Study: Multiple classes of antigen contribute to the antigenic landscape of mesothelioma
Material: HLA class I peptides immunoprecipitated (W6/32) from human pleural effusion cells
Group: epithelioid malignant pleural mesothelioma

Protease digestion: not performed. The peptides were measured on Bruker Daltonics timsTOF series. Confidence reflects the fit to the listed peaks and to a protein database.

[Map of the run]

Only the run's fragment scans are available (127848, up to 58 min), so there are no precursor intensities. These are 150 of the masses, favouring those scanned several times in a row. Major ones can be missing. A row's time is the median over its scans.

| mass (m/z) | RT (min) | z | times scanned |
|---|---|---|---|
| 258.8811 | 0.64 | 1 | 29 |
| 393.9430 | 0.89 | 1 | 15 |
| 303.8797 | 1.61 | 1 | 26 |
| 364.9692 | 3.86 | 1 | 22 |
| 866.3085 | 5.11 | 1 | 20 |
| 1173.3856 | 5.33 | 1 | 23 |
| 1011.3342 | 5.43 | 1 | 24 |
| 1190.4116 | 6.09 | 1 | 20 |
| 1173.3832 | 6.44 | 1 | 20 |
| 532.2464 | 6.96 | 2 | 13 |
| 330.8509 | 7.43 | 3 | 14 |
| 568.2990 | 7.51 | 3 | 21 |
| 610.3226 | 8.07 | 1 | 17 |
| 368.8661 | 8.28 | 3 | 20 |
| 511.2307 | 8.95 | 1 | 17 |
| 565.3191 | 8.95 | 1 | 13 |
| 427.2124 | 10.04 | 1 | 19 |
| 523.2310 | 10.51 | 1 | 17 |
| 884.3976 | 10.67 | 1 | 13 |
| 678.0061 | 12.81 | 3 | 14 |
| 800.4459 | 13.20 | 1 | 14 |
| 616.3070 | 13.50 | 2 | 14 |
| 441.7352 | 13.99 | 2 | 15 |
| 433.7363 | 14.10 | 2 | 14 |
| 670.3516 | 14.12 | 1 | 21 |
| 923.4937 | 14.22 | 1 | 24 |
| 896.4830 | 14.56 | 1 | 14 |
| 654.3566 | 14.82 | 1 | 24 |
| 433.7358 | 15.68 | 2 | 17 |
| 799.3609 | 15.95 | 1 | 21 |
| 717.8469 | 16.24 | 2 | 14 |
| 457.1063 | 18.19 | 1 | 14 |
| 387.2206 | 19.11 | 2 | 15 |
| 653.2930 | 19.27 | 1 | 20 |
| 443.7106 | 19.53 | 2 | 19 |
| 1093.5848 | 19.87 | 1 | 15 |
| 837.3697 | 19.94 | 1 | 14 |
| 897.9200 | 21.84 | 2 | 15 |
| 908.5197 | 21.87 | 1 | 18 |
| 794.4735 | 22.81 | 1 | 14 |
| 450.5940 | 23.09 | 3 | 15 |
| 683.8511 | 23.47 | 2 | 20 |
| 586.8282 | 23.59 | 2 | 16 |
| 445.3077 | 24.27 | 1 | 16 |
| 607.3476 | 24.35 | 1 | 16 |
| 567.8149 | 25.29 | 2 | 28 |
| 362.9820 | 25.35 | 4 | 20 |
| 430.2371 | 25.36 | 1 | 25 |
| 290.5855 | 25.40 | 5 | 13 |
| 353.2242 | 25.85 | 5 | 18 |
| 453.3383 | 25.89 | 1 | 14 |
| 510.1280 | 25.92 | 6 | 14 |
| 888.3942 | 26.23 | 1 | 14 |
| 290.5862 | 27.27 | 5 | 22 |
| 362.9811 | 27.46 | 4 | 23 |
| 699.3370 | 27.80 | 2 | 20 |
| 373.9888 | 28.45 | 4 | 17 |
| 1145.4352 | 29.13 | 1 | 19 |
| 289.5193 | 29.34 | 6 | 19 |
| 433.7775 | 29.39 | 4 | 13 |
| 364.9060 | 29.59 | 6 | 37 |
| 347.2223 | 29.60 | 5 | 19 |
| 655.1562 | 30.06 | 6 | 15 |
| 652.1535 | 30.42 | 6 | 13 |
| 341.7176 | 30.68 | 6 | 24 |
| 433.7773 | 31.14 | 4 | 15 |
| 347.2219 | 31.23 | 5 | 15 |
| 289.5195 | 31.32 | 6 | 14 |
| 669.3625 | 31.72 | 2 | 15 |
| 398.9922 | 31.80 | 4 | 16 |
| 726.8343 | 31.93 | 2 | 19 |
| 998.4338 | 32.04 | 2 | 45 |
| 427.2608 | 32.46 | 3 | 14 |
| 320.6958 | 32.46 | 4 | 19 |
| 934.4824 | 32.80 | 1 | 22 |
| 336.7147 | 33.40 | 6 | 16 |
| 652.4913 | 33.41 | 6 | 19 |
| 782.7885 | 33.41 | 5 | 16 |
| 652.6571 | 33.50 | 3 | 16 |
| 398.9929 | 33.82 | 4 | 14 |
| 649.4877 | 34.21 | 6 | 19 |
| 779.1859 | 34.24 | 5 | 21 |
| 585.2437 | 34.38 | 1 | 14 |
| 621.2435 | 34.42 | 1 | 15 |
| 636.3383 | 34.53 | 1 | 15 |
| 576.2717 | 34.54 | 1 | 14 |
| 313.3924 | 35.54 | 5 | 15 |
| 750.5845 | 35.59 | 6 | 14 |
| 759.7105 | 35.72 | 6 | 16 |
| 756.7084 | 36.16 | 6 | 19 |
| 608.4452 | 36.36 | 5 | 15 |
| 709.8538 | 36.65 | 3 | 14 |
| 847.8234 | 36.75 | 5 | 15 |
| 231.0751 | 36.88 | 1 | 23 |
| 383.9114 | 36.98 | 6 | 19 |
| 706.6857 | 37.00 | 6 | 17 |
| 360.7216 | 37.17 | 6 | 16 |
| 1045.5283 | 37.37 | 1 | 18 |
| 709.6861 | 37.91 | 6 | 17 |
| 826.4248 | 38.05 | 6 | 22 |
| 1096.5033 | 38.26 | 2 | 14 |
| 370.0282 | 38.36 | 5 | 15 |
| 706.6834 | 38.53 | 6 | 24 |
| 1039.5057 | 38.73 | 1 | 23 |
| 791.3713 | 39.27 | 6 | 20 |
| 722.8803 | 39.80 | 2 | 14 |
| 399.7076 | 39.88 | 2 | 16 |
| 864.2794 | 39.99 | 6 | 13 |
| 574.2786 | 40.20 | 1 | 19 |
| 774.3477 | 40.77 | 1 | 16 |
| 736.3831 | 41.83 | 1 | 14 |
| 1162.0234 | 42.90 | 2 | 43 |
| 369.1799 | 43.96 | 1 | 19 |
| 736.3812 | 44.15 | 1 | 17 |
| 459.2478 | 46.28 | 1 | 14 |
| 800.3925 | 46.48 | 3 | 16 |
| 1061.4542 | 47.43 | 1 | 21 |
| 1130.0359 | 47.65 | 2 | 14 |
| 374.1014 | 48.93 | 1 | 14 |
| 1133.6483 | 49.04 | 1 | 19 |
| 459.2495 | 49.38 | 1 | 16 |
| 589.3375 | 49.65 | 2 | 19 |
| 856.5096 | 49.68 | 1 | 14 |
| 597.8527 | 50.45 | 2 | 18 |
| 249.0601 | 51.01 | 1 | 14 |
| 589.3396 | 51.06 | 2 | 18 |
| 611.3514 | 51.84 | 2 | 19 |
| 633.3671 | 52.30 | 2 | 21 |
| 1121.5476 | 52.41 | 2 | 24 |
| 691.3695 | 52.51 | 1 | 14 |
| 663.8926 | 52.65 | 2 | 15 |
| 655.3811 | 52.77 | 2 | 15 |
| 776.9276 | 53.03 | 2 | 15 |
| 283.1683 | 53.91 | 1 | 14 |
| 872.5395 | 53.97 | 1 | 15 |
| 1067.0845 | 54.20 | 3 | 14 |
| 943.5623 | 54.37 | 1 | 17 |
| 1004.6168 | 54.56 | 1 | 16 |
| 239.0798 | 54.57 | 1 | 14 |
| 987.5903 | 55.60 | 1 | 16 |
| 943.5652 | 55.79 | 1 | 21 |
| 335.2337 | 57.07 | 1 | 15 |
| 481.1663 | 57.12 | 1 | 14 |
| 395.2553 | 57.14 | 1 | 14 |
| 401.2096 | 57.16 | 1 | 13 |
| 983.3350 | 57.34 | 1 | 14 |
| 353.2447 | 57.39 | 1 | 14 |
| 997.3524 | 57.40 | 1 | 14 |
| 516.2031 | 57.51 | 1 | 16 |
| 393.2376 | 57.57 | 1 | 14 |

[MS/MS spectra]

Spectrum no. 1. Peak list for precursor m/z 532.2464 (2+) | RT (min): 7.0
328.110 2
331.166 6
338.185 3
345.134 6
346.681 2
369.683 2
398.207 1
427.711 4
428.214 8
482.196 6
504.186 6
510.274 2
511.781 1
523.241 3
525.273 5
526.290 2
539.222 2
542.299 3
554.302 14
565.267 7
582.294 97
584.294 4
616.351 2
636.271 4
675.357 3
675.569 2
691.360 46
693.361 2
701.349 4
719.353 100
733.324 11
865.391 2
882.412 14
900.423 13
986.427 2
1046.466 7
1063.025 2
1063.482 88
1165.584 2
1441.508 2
Possible identities:
#1 RSSPPGHYY (prob. 99%)
From: OCIA domain-containing protein 1 (OCIAD1, Q9NX40)
Matched peaks:
m/z 719.353: b7
m/z 582.294: b6
m/z 1063.482: p
m/z 691.360: a7
m/z 554.302: a6
m/z 882.412: b8
m/z 733.324: y6
m/z 428.214: b4
m/z 565.267: b6-17
m/z 482.196: y3
m/z 331.166: b3
m/z 345.134: y2
m/z 525.273: b5
m/z 701.349: b7-18
m/z 636.271: y5
m/z 523.241: p-18^2+
m/z 865.391: b8-17
m/z 539.222: y4

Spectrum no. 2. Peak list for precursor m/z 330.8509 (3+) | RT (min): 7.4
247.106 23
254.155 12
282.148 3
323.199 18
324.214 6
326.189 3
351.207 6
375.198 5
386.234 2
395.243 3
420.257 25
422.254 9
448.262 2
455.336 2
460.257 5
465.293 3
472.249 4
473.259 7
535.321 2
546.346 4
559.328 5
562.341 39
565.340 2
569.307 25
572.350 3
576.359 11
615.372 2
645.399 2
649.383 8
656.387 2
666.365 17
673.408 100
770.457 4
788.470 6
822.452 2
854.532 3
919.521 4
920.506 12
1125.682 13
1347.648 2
Possible identities:
#1 APRPPPKPM (prob. 90%)
From: Small ribosomal subunit protein eS26 (RPS26, P62854) (or a close relative)
Matched peaks:
m/z 673.408: internal PRPPPK
m/z 569.307: y5
m/z 420.257: internal PPPK
m/z 247.106: y2
m/z 323.199: internal PPK
m/z 666.365: y6
m/z 422.254: b4
m/z 351.207: internal PRP
m/z 375.198: y3
m/z 460.257: y8^2+
m/z 472.249: y4
m/z 919.521: y8
m/z 822.452: y7
m/z 448.262: internal PRPP

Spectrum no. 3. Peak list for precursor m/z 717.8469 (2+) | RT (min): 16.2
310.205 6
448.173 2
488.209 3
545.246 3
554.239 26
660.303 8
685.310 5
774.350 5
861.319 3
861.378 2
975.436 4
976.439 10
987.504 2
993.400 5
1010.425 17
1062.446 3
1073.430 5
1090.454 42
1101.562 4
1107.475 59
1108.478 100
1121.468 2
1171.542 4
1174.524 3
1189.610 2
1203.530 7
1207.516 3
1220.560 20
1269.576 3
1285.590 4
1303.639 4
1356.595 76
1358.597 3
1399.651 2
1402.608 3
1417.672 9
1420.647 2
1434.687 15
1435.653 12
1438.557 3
Possible identities:
#1 LTLPPNDHVNSNN (prob. 90%)
From: Low affinity immunoglobulin gamma Fc region receptor II-a (FCGR2A, P12318) (or a close relative)
Matched peaks:
m/z 1107.475: y10
m/z 1090.454: y10-17
m/z 554.239: y10^2+
m/z 1220.560: y11
m/z 1010.425: y9
m/z 1434.687: p
m/z 660.303: internal PPNDHV
m/z 1203.530: y11-17
m/z 310.205: b3-18
m/z 993.400: y9-17
m/z 1285.590: b12-17
m/z 1101.562: b10
m/z 987.504: b9
m/z 448.173: y4

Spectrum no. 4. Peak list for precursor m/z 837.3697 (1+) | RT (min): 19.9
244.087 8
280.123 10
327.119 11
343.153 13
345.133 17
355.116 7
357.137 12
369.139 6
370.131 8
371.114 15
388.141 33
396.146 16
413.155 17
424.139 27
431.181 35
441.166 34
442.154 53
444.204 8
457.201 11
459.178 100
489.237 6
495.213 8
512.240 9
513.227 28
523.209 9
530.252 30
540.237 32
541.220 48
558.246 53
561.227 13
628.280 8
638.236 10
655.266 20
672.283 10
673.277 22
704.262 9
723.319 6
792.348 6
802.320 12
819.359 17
Possible identities:
#1 NTDGAVNF (prob. 98%)
From: Protein S100-A8 (S100A8, P05109)
Matched peaks:
m/z 459.178: b5
m/z 442.154: b5-17
m/z 558.246: b6
m/z 541.220: b6-17
m/z 431.181: a5
m/z 441.166: b5-18
m/z 388.141: b4
m/z 540.237: b6-18
m/z 530.252: a6
m/z 655.266: b7-17
m/z 819.359: p-18
m/z 345.133: internal TDGA
m/z 371.114: b4-17
m/z 343.153: internal DGAV
m/z 280.123: y2
m/z 672.283: b7
m/z 370.131: b4-18
m/z 244.087: internal DGA
m/z 723.319: y7

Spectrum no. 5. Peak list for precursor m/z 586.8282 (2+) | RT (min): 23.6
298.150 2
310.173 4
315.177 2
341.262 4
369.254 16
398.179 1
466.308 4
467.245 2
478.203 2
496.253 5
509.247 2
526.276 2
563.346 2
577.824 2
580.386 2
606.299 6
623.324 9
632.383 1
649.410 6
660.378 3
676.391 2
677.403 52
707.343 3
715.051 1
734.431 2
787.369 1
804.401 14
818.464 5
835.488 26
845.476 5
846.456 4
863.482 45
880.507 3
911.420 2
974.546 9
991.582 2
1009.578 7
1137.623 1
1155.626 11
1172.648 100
Possible identities:
#1 RVLPPNWKY (prob. 99%)
From: Small ribosomal subunit protein uS15 (RPS13, P62277)
Matched peaks:
m/z 1172.648: p
m/z 677.403: b6
m/z 863.482: b7
m/z 835.488: a7
m/z 369.254: b3
m/z 804.401: y6
m/z 623.324: internal PPNWK
m/z 974.546: b8-17
m/z 649.410: a6
m/z 496.253: y3
m/z 845.476: b7-18
m/z 310.173: y2
m/z 466.308: b4
m/z 846.456: b7-17
m/z 341.262: a3
m/z 707.343: y5
m/z 660.378: b6-17
m/z 991.582: b8
m/z 526.276: internal PNWK
m/z 577.824: p-18^2+
m/z 315.177: internal WK
m/z 787.369: y6-17
m/z 398.179: internal PNW

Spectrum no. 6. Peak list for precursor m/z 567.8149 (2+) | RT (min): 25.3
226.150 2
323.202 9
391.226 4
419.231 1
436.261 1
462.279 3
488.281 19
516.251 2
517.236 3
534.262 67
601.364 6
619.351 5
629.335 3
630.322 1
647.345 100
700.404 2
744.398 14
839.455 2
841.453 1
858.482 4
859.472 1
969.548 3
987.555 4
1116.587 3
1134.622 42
Possible identities:
#1 RVYDIPPKF (prob. 99%)
From: NADPH oxidase 2 (CYBB, P04839)
Matched peaks:
m/z 647.345: b5
m/z 534.262: b4
m/z 1134.622: p
m/z 488.281: y4
m/z 744.398: b6
m/z 323.202: internal PPK
m/z 601.364: y5
m/z 619.351: a5
m/z 391.226: y3
m/z 517.236: b4-17
m/z 629.335: b5-18
m/z 969.548: b8
m/z 226.150: internal PK
m/z 516.251: b4-18
m/z 630.322: b5-17
m/z 419.231: b3
m/z 841.453: b7

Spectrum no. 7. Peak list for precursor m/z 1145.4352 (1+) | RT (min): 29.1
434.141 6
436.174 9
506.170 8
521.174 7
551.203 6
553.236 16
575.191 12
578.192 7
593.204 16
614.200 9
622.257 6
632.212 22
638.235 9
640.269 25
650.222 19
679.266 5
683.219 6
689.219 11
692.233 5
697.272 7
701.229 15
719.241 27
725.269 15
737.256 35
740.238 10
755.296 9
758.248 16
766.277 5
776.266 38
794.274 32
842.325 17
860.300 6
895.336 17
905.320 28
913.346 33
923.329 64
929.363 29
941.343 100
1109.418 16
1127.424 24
Possible identities:
#1 SESSDSGSGFW (prob. 99%)
From: Interferon alpha-inducible protein 6 (IFI6, P09912)
Matched peaks:
m/z 941.343: b10
m/z 923.329: b10-18
m/z 776.266: b9-18
m/z 737.256: b8
m/z 913.346: a10
m/z 794.274: b9
m/z 929.363: y9
m/z 719.241: b8-18
m/z 640.269: y6
m/z 1127.424: p-18
m/z 632.212: b7-18
m/z 650.222: b7
m/z 842.325: y8
m/z 593.204: b6
m/z 553.236: y5
m/z 575.191: b6-18
m/z 755.296: y7
m/z 506.170: b5
m/z 622.257: y6-18
m/z 766.277: a9

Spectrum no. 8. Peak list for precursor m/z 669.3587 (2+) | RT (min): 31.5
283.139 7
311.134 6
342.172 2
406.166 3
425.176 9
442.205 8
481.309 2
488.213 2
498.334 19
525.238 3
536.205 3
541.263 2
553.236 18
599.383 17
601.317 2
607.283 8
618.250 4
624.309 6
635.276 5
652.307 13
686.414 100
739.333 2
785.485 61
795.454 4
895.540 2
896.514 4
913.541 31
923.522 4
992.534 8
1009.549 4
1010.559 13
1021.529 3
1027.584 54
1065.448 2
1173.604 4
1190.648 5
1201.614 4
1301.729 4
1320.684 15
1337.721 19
Possible identities:
#1 FYNQVSTPLLR (prob. 99%)
From: Inter-alpha-trypsin inhibitor heavy chain H2 (ITIH2, P19823)
Matched peaks:
m/z 686.414: y6
m/z 785.485: y7
m/z 1027.584: y9
m/z 913.541: y8
m/z 1337.721: p
m/z 498.334: y4
m/z 553.236: b4
m/z 599.383: y5
m/z 652.307: b5
m/z 1010.559: y9-17
m/z 425.176: b3
m/z 283.139: a2
m/z 624.309: a5
m/z 311.134: b2
m/z 635.276: b5-17
m/z 1190.648: y10
m/z 896.514: y8-17
m/z 1173.604: y10-17
m/z 525.238: a4
m/z 406.166: internal YNQ
m/z 536.205: b4-17
m/z 739.333: b6
m/z 481.309: y4-17
m/z 895.540: y8-18
m/z 342.172: internal NQV

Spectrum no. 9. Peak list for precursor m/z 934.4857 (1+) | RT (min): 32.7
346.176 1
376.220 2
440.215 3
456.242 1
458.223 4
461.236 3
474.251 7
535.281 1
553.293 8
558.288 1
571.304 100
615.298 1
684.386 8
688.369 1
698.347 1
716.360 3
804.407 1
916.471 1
Possible identities:
#1 SYLPGVGEL (prob. 90%)
From: Dynein regulatory complex subunit 3 (DRC3, Q9H069)
Matched peaks:
m/z 571.304: y6
m/z 684.386: y7
m/z 553.293: y6-18
m/z 474.251: y5
m/z 461.236: b4
m/z 440.215: internal PGVGE
m/z 456.242: y5-18
m/z 916.471: p-18

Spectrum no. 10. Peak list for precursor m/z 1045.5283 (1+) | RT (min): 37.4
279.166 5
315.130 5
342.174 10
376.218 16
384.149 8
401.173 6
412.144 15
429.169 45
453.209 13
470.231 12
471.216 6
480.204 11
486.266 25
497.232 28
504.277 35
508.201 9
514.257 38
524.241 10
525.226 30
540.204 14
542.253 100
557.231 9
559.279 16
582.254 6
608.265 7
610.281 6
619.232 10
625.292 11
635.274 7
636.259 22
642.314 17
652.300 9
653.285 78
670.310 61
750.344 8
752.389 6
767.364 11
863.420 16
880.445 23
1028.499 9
Possible identities:
#1 AENNIQPIF (prob. 99%)
From: Integrin beta-2 (ITGB2, P05107)
Matched peaks:
m/z 542.253: b5
m/z 653.285: b6-17
m/z 670.310: b6
m/z 429.169: b4
m/z 514.257: a5
m/z 504.277: y4
m/z 525.226: b5-17
m/z 486.266: y4-18
m/z 880.445: b8
m/z 642.314: a6
m/z 863.420: b8-17
m/z 376.218: y3
m/z 412.144: b4-17
m/z 470.231: internal NNIQ
m/z 767.364: b7
m/z 524.241: b5-18
m/z 342.174: internal NNI
m/z 652.300: b6-18
m/z 1028.499: p-17
m/z 401.173: a4
m/z 471.216: internal ENNI
m/z 315.130: b3
m/z 279.166: y2

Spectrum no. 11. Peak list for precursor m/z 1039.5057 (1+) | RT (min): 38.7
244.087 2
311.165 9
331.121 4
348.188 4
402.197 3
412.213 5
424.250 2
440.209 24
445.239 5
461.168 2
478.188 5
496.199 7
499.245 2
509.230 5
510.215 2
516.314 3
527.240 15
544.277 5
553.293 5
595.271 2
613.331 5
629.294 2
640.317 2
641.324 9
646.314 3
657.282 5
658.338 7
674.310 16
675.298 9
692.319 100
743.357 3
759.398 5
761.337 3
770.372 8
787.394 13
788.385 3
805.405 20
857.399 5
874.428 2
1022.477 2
Possible identities:
#1 AYLPVNESF (prob. 99%)
From: Elongation factor 2 (EEF2, P13639)
Matched peaks:
m/z 692.319: y6
m/z 440.209: internal PVNE
m/z 805.405: y7
m/z 674.310: y6-18
m/z 527.240: internal PVNES
m/z 787.394: b7
m/z 675.298: y6-17
m/z 311.165: internal PVN
m/z 641.324: b6-17
m/z 770.372: b7-17
m/z 658.338: b6
m/z 496.199: y4
m/z 857.399: b8-17
m/z 445.239: b4
m/z 759.398: a7
m/z 478.188: y4-18
m/z 348.188: b3
m/z 331.121: internal NES
m/z 788.385: y7-17
m/z 595.271: y5
m/z 424.250: internal LPVN
m/z 874.428: b8
m/z 244.087: internal NE
m/z 1022.477: p-17

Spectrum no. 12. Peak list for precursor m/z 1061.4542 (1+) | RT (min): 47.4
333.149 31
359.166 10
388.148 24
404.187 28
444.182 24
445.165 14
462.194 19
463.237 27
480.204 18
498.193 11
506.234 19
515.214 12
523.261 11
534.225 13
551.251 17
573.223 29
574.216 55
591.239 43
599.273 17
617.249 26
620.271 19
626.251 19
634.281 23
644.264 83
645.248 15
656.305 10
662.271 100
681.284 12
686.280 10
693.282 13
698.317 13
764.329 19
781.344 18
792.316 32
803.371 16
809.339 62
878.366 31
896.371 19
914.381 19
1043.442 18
Possible identities:
#1 EEFGQAFSF (prob. 99%)
From: HLA class II histocompatibility antigen, DP alpha 1 chain (HLA-DPA1, P20036)
Matched peaks:
m/z 662.271: b6
m/z 644.264: b6-18
m/z 809.339: b7
m/z 574.216: b5-17
m/z 591.239: b5
m/z 792.316: b7-17
m/z 333.149: internal FGQ
m/z 878.366: b8-18
m/z 573.223: b5-18
m/z 404.187: internal FGQA
m/z 634.281: a6
m/z 914.381: y8-18
m/z 896.371: b8
m/z 462.194: internal EFGQ
m/z 1043.442: p-18
m/z 781.344: a7
m/z 599.273: y5
m/z 803.371: y7
m/z 645.248: b6-17
m/z 445.165: b4-18
m/z 656.305: y6

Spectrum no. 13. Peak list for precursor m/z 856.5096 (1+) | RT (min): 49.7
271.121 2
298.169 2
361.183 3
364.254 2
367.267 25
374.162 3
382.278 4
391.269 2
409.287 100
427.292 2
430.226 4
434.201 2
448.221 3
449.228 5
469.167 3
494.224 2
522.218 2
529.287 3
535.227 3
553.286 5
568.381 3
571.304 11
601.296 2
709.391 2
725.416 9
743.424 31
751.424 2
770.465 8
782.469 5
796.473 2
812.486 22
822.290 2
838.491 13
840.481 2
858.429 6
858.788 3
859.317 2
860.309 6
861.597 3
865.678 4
Possible identities:
#1 LPVVASGTL (prob. 90%)
From: Formin-like protein 2 (FMNL2, Q96PY5)
Matched peaks:
m/z 409.287: b4
m/z 743.424: y8
m/z 838.491: p-18
m/z 725.416: b8
m/z 430.226: y5-18
m/z 529.287: y6-18
m/z 391.269: b4-18

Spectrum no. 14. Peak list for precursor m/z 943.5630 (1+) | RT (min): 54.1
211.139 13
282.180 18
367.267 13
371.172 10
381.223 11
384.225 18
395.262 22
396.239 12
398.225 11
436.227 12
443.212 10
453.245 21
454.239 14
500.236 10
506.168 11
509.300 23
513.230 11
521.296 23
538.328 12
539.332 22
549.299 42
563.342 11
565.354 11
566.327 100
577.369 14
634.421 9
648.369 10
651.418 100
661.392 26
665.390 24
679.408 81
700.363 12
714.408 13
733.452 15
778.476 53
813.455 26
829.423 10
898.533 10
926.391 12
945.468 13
Possible identities:
#1 LPAINGIVF (prob. 99%)
From: Small COPII coat GTPase SAR1A (SAR1A, Q9NR31) (or a close relative)
Matched peaks:
m/z 566.327: b6
m/z 651.418: a7
m/z 679.408: b7
m/z 778.476: b8
m/z 549.299: y5
m/z 813.455: y8-17
m/z 661.392: b7-18
m/z 509.300: b5
m/z 395.262: b4
m/z 453.245: internal PAING
m/z 384.225: internal NGIV
m/z 282.180: b3
m/z 211.139: b2
m/z 367.267: a4
m/z 538.328: a6

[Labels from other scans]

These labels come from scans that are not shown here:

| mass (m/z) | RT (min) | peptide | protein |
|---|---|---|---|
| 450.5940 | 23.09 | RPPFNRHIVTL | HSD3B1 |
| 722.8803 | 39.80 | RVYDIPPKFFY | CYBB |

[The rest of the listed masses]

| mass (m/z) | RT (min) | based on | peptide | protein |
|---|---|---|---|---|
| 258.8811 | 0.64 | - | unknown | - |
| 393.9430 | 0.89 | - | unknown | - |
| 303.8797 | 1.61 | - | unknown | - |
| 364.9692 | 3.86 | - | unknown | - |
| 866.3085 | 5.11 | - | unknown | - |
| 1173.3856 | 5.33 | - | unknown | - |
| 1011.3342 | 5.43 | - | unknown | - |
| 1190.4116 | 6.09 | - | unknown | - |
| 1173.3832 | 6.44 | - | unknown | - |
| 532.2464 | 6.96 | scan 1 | RSSPPGHYY | OCIAD1 |
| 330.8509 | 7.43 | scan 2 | APRPPPKPM | RPS26 (or a close relative) |
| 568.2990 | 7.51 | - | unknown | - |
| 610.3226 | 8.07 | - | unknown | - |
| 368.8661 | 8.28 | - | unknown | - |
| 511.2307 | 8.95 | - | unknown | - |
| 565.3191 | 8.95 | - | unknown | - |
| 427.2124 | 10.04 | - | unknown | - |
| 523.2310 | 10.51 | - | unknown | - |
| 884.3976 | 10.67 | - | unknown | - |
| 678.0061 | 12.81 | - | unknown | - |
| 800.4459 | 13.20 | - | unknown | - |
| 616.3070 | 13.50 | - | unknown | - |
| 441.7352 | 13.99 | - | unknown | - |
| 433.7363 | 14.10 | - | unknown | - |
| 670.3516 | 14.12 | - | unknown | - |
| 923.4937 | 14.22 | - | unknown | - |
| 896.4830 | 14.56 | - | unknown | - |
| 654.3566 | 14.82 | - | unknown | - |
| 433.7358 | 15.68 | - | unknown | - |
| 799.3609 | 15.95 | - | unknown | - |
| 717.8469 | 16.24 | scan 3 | LTLPPNDHVNSNN | FCGR2A (or a close relative) |
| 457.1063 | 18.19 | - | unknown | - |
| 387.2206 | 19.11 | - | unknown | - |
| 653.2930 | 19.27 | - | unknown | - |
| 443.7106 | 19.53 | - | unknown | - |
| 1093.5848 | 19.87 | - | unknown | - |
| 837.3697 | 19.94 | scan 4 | NTDGAVNF | S100A8 |
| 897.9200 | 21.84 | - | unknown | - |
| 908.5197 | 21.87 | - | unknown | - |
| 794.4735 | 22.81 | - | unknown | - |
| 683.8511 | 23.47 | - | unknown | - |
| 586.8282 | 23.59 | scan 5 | RVLPPNWKY | RPS13 |
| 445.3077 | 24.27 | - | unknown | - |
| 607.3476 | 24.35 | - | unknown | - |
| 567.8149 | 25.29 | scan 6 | RVYDIPPKF | CYBB |
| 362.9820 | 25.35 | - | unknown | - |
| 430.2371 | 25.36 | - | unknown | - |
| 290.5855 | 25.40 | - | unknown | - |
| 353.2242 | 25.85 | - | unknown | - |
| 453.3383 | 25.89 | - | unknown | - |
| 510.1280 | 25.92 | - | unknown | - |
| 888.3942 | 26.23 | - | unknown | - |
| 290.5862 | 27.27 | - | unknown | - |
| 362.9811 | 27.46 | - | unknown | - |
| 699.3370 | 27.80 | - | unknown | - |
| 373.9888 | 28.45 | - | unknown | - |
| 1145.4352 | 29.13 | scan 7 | SESSDSGSGFW | IFI6 |
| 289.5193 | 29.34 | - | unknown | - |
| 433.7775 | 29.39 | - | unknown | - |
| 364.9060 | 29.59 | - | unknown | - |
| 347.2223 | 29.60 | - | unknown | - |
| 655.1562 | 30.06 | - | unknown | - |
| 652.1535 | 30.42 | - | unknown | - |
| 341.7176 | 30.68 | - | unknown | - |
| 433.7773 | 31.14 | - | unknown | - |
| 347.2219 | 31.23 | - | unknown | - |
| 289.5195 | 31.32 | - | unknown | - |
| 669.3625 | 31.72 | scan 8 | FYNQVSTPLLR | ITIH2 |
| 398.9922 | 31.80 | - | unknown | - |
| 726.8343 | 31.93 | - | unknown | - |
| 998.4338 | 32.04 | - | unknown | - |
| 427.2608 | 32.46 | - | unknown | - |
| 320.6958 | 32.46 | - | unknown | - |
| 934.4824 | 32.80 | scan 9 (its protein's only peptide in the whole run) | SYLPGVGEL | DRC3 (rests on one peptide) |
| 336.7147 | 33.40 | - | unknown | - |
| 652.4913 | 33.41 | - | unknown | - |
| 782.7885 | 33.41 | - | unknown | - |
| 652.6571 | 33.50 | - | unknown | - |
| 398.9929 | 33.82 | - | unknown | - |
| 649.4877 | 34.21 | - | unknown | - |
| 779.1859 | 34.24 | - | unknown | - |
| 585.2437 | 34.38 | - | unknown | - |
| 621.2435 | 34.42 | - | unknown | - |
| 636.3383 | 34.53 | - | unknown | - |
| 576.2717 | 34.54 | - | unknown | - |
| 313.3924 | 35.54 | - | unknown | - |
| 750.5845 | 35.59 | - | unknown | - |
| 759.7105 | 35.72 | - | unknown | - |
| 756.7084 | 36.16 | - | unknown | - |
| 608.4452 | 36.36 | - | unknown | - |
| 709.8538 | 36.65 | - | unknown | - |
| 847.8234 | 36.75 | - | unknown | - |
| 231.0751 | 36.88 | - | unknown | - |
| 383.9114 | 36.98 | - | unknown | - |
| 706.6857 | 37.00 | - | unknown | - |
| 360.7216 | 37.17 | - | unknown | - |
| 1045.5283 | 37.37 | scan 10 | AENNIQPIF | ITGB2 |
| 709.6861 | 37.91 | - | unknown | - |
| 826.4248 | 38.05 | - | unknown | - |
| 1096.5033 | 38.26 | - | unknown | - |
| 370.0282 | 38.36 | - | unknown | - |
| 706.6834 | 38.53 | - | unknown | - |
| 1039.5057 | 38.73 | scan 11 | AYLPVNESF | EEF2 |
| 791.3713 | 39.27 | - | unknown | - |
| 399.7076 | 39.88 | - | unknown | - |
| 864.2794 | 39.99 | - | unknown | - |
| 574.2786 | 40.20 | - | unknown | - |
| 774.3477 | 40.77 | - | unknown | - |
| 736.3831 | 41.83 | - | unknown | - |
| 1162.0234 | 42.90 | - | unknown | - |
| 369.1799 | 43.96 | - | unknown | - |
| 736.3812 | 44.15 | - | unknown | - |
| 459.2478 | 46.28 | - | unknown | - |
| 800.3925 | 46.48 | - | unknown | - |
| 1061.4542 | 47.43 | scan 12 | EEFGQAFSF | HLA-DPA1 |
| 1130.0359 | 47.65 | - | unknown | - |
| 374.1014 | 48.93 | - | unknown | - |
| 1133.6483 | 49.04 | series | probably a PEG-type polymer or detergent, in a series 44.026 Da apart in neutral mass | - |
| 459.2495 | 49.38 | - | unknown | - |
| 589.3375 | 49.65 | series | probably a PEG-type polymer or detergent, in a series 44.026 Da apart in neutral mass | - |
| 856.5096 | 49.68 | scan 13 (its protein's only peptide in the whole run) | LPVVASGTL | FMNL2 (rests on one peptide) |
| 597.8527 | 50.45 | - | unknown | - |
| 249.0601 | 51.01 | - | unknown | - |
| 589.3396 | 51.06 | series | probably a PEG-type polymer or detergent, in a series 44.026 Da apart in neutral mass | - |
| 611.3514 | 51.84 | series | probably a PEG-type polymer or detergent, in a series 44.026 Da apart in neutral mass | - |
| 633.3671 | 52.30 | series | probably a PEG-type polymer or detergent, in a series 44.026 Da apart in neutral mass | - |
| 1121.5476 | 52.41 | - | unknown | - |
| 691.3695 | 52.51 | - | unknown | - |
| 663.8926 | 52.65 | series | probably a PEG-type polymer or detergent, in a series 44.026 Da apart in neutral mass | - |
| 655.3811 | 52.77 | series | probably a PEG-type polymer or detergent, in a series 44.026 Da apart in neutral mass | - |
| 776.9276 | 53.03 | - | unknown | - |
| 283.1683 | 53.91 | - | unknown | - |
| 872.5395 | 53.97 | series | probably a PEG-type polymer or detergent, in a series 44.026 Da apart in neutral mass | - |
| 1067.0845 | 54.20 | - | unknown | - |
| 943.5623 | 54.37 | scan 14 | LPAINGIVF | SAR1A (or a close relative) |
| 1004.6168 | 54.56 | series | probably a PEG-type polymer or detergent, in a series 44.026 Da apart in neutral mass | - |
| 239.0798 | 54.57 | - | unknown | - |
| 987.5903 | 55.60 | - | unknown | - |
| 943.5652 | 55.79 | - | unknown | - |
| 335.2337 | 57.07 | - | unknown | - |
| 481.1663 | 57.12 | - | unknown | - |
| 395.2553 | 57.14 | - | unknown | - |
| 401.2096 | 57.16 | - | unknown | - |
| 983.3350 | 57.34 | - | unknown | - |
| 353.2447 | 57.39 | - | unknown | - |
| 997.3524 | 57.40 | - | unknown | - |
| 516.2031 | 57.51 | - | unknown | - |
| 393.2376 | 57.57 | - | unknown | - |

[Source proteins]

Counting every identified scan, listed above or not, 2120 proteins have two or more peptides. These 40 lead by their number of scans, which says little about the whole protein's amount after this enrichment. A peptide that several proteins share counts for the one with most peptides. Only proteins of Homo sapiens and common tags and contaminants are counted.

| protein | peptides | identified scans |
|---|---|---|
| Vimentin (VIM, P08670) | 62 | 99 |
| Immunoglobulin G-binding protein A (spa, P38507, Staphylococcus aureus), a common contaminant | 30 | 60 |
| E3 ubiquitin-protein ligase RNF213 (RNF213, Q63HN8) | 35 | 44 |
| HLA class I histocompatibility antigen, A alpha chain (HLA-A, P04439) | 26 | 36 |
| Spectrin alpha chain, non-erythrocytic 1 (SPTAN1, Q13813) | 27 | 34 |
| Actin, cytoplasmic 1 (ACTB, P60709) | 25 | 29 |
| Keratin, type II cytoskeletal 8 (KRT8, P05787) | 15 | 28 |
| Complement C4-A (C4A, P0C0L4) (or a close relative) | 22 | 27 |
| Bax inhibitor 1 (TMBIM6, P55061) | 3 | 27 |
| Plectin (PLEC, Q15149) | 23 | 26 |
| Sialoadhesin (SIGLEC1, Q9BZZ2) | 21 | 26 |
| Fibronectin (FN1, P02751) | 21 | 25 |
| Integrin beta-2 (ITGB2, P05107) | 10 | 25 |
| Dermcidin (DCD, P81605), a common contaminant | 20 | 24 |
| Glutamine synthetase (GLUL, P15104) | 13 | 23 |
| Albumin (ALB, P02768) | 17 | 22 |
| Tubulin beta chain (TUBB, P07437) (or a close relative) | 11 | 22 |
| HLA class II histocompatibility antigen, DR beta 4 chain (HLA-DRB4, P13762) | 7 | 22 |
| Complement C3 (C3, P01024) | 18 | 21 |
| Filamin-A (FLNA, P21333) | 15 | 21 |
| Fibrinogen alpha chain (FGA, P02671) | 12 | 20 |
| Interferon-induced GTP-binding protein Mx1 (MX1, P20591) | 18 | 19 |
| Heat shock protein HSP 90-beta (HSP90AB1, P08238) | 16 | 19 |
| Talin-1 (TLN1, Q9Y490) | 15 | 19 |
| Elongation factor 2 (EEF2, P13639) | 11 | 19 |
| Clathrin heavy chain 1 (CLTC, Q00610) | 11 | 19 |
| Heme oxygenase 1 (HMOX1, P09601) | 10 | 19 |
| Ferritin light chain (FTL, P02792) | 7 | 19 |
| HLA class I histocompatibility antigen, B alpha chain (HLA-B, P01889) | 5 | 19 |
| Dedicator of cytokinesis protein 2 (DOCK2, Q92608) | 17 | 18 |
| Pre-mRNA-processing-splicing factor 8 (PRPF8, Q6P2Q9) | 15 | 18 |
| NADPH oxidase 2 (CYBB, P04839) | 14 | 18 |
| Myosin-9 (MYH9, P35579) | 13 | 18 |
| Ras GTPase-activating-like protein IQGAP1 (IQGAP1, P46940) | 16 | 17 |
| Microtubule-actin cross-linking factor 1, isoforms 1/2/3/4/5 (MACF1, Q9UPN3) | 15 | 17 |
| Tensin-3 (TNS3, Q68CZ2) | 11 | 17 |
| Fructose-bisphosphate aldolase A (ALDOA, P04075) | 10 | 17 |
| Interferon alpha-inducible protein 6 (IFI6, P09912) | 10 | 17 |
| Alpha-2-macroglobulin (A2M, P01023) | 15 | 16 |
| Neuroblast differentiation-associated protein AHNAK (AHNAK, Q09666) | 14 | 16 |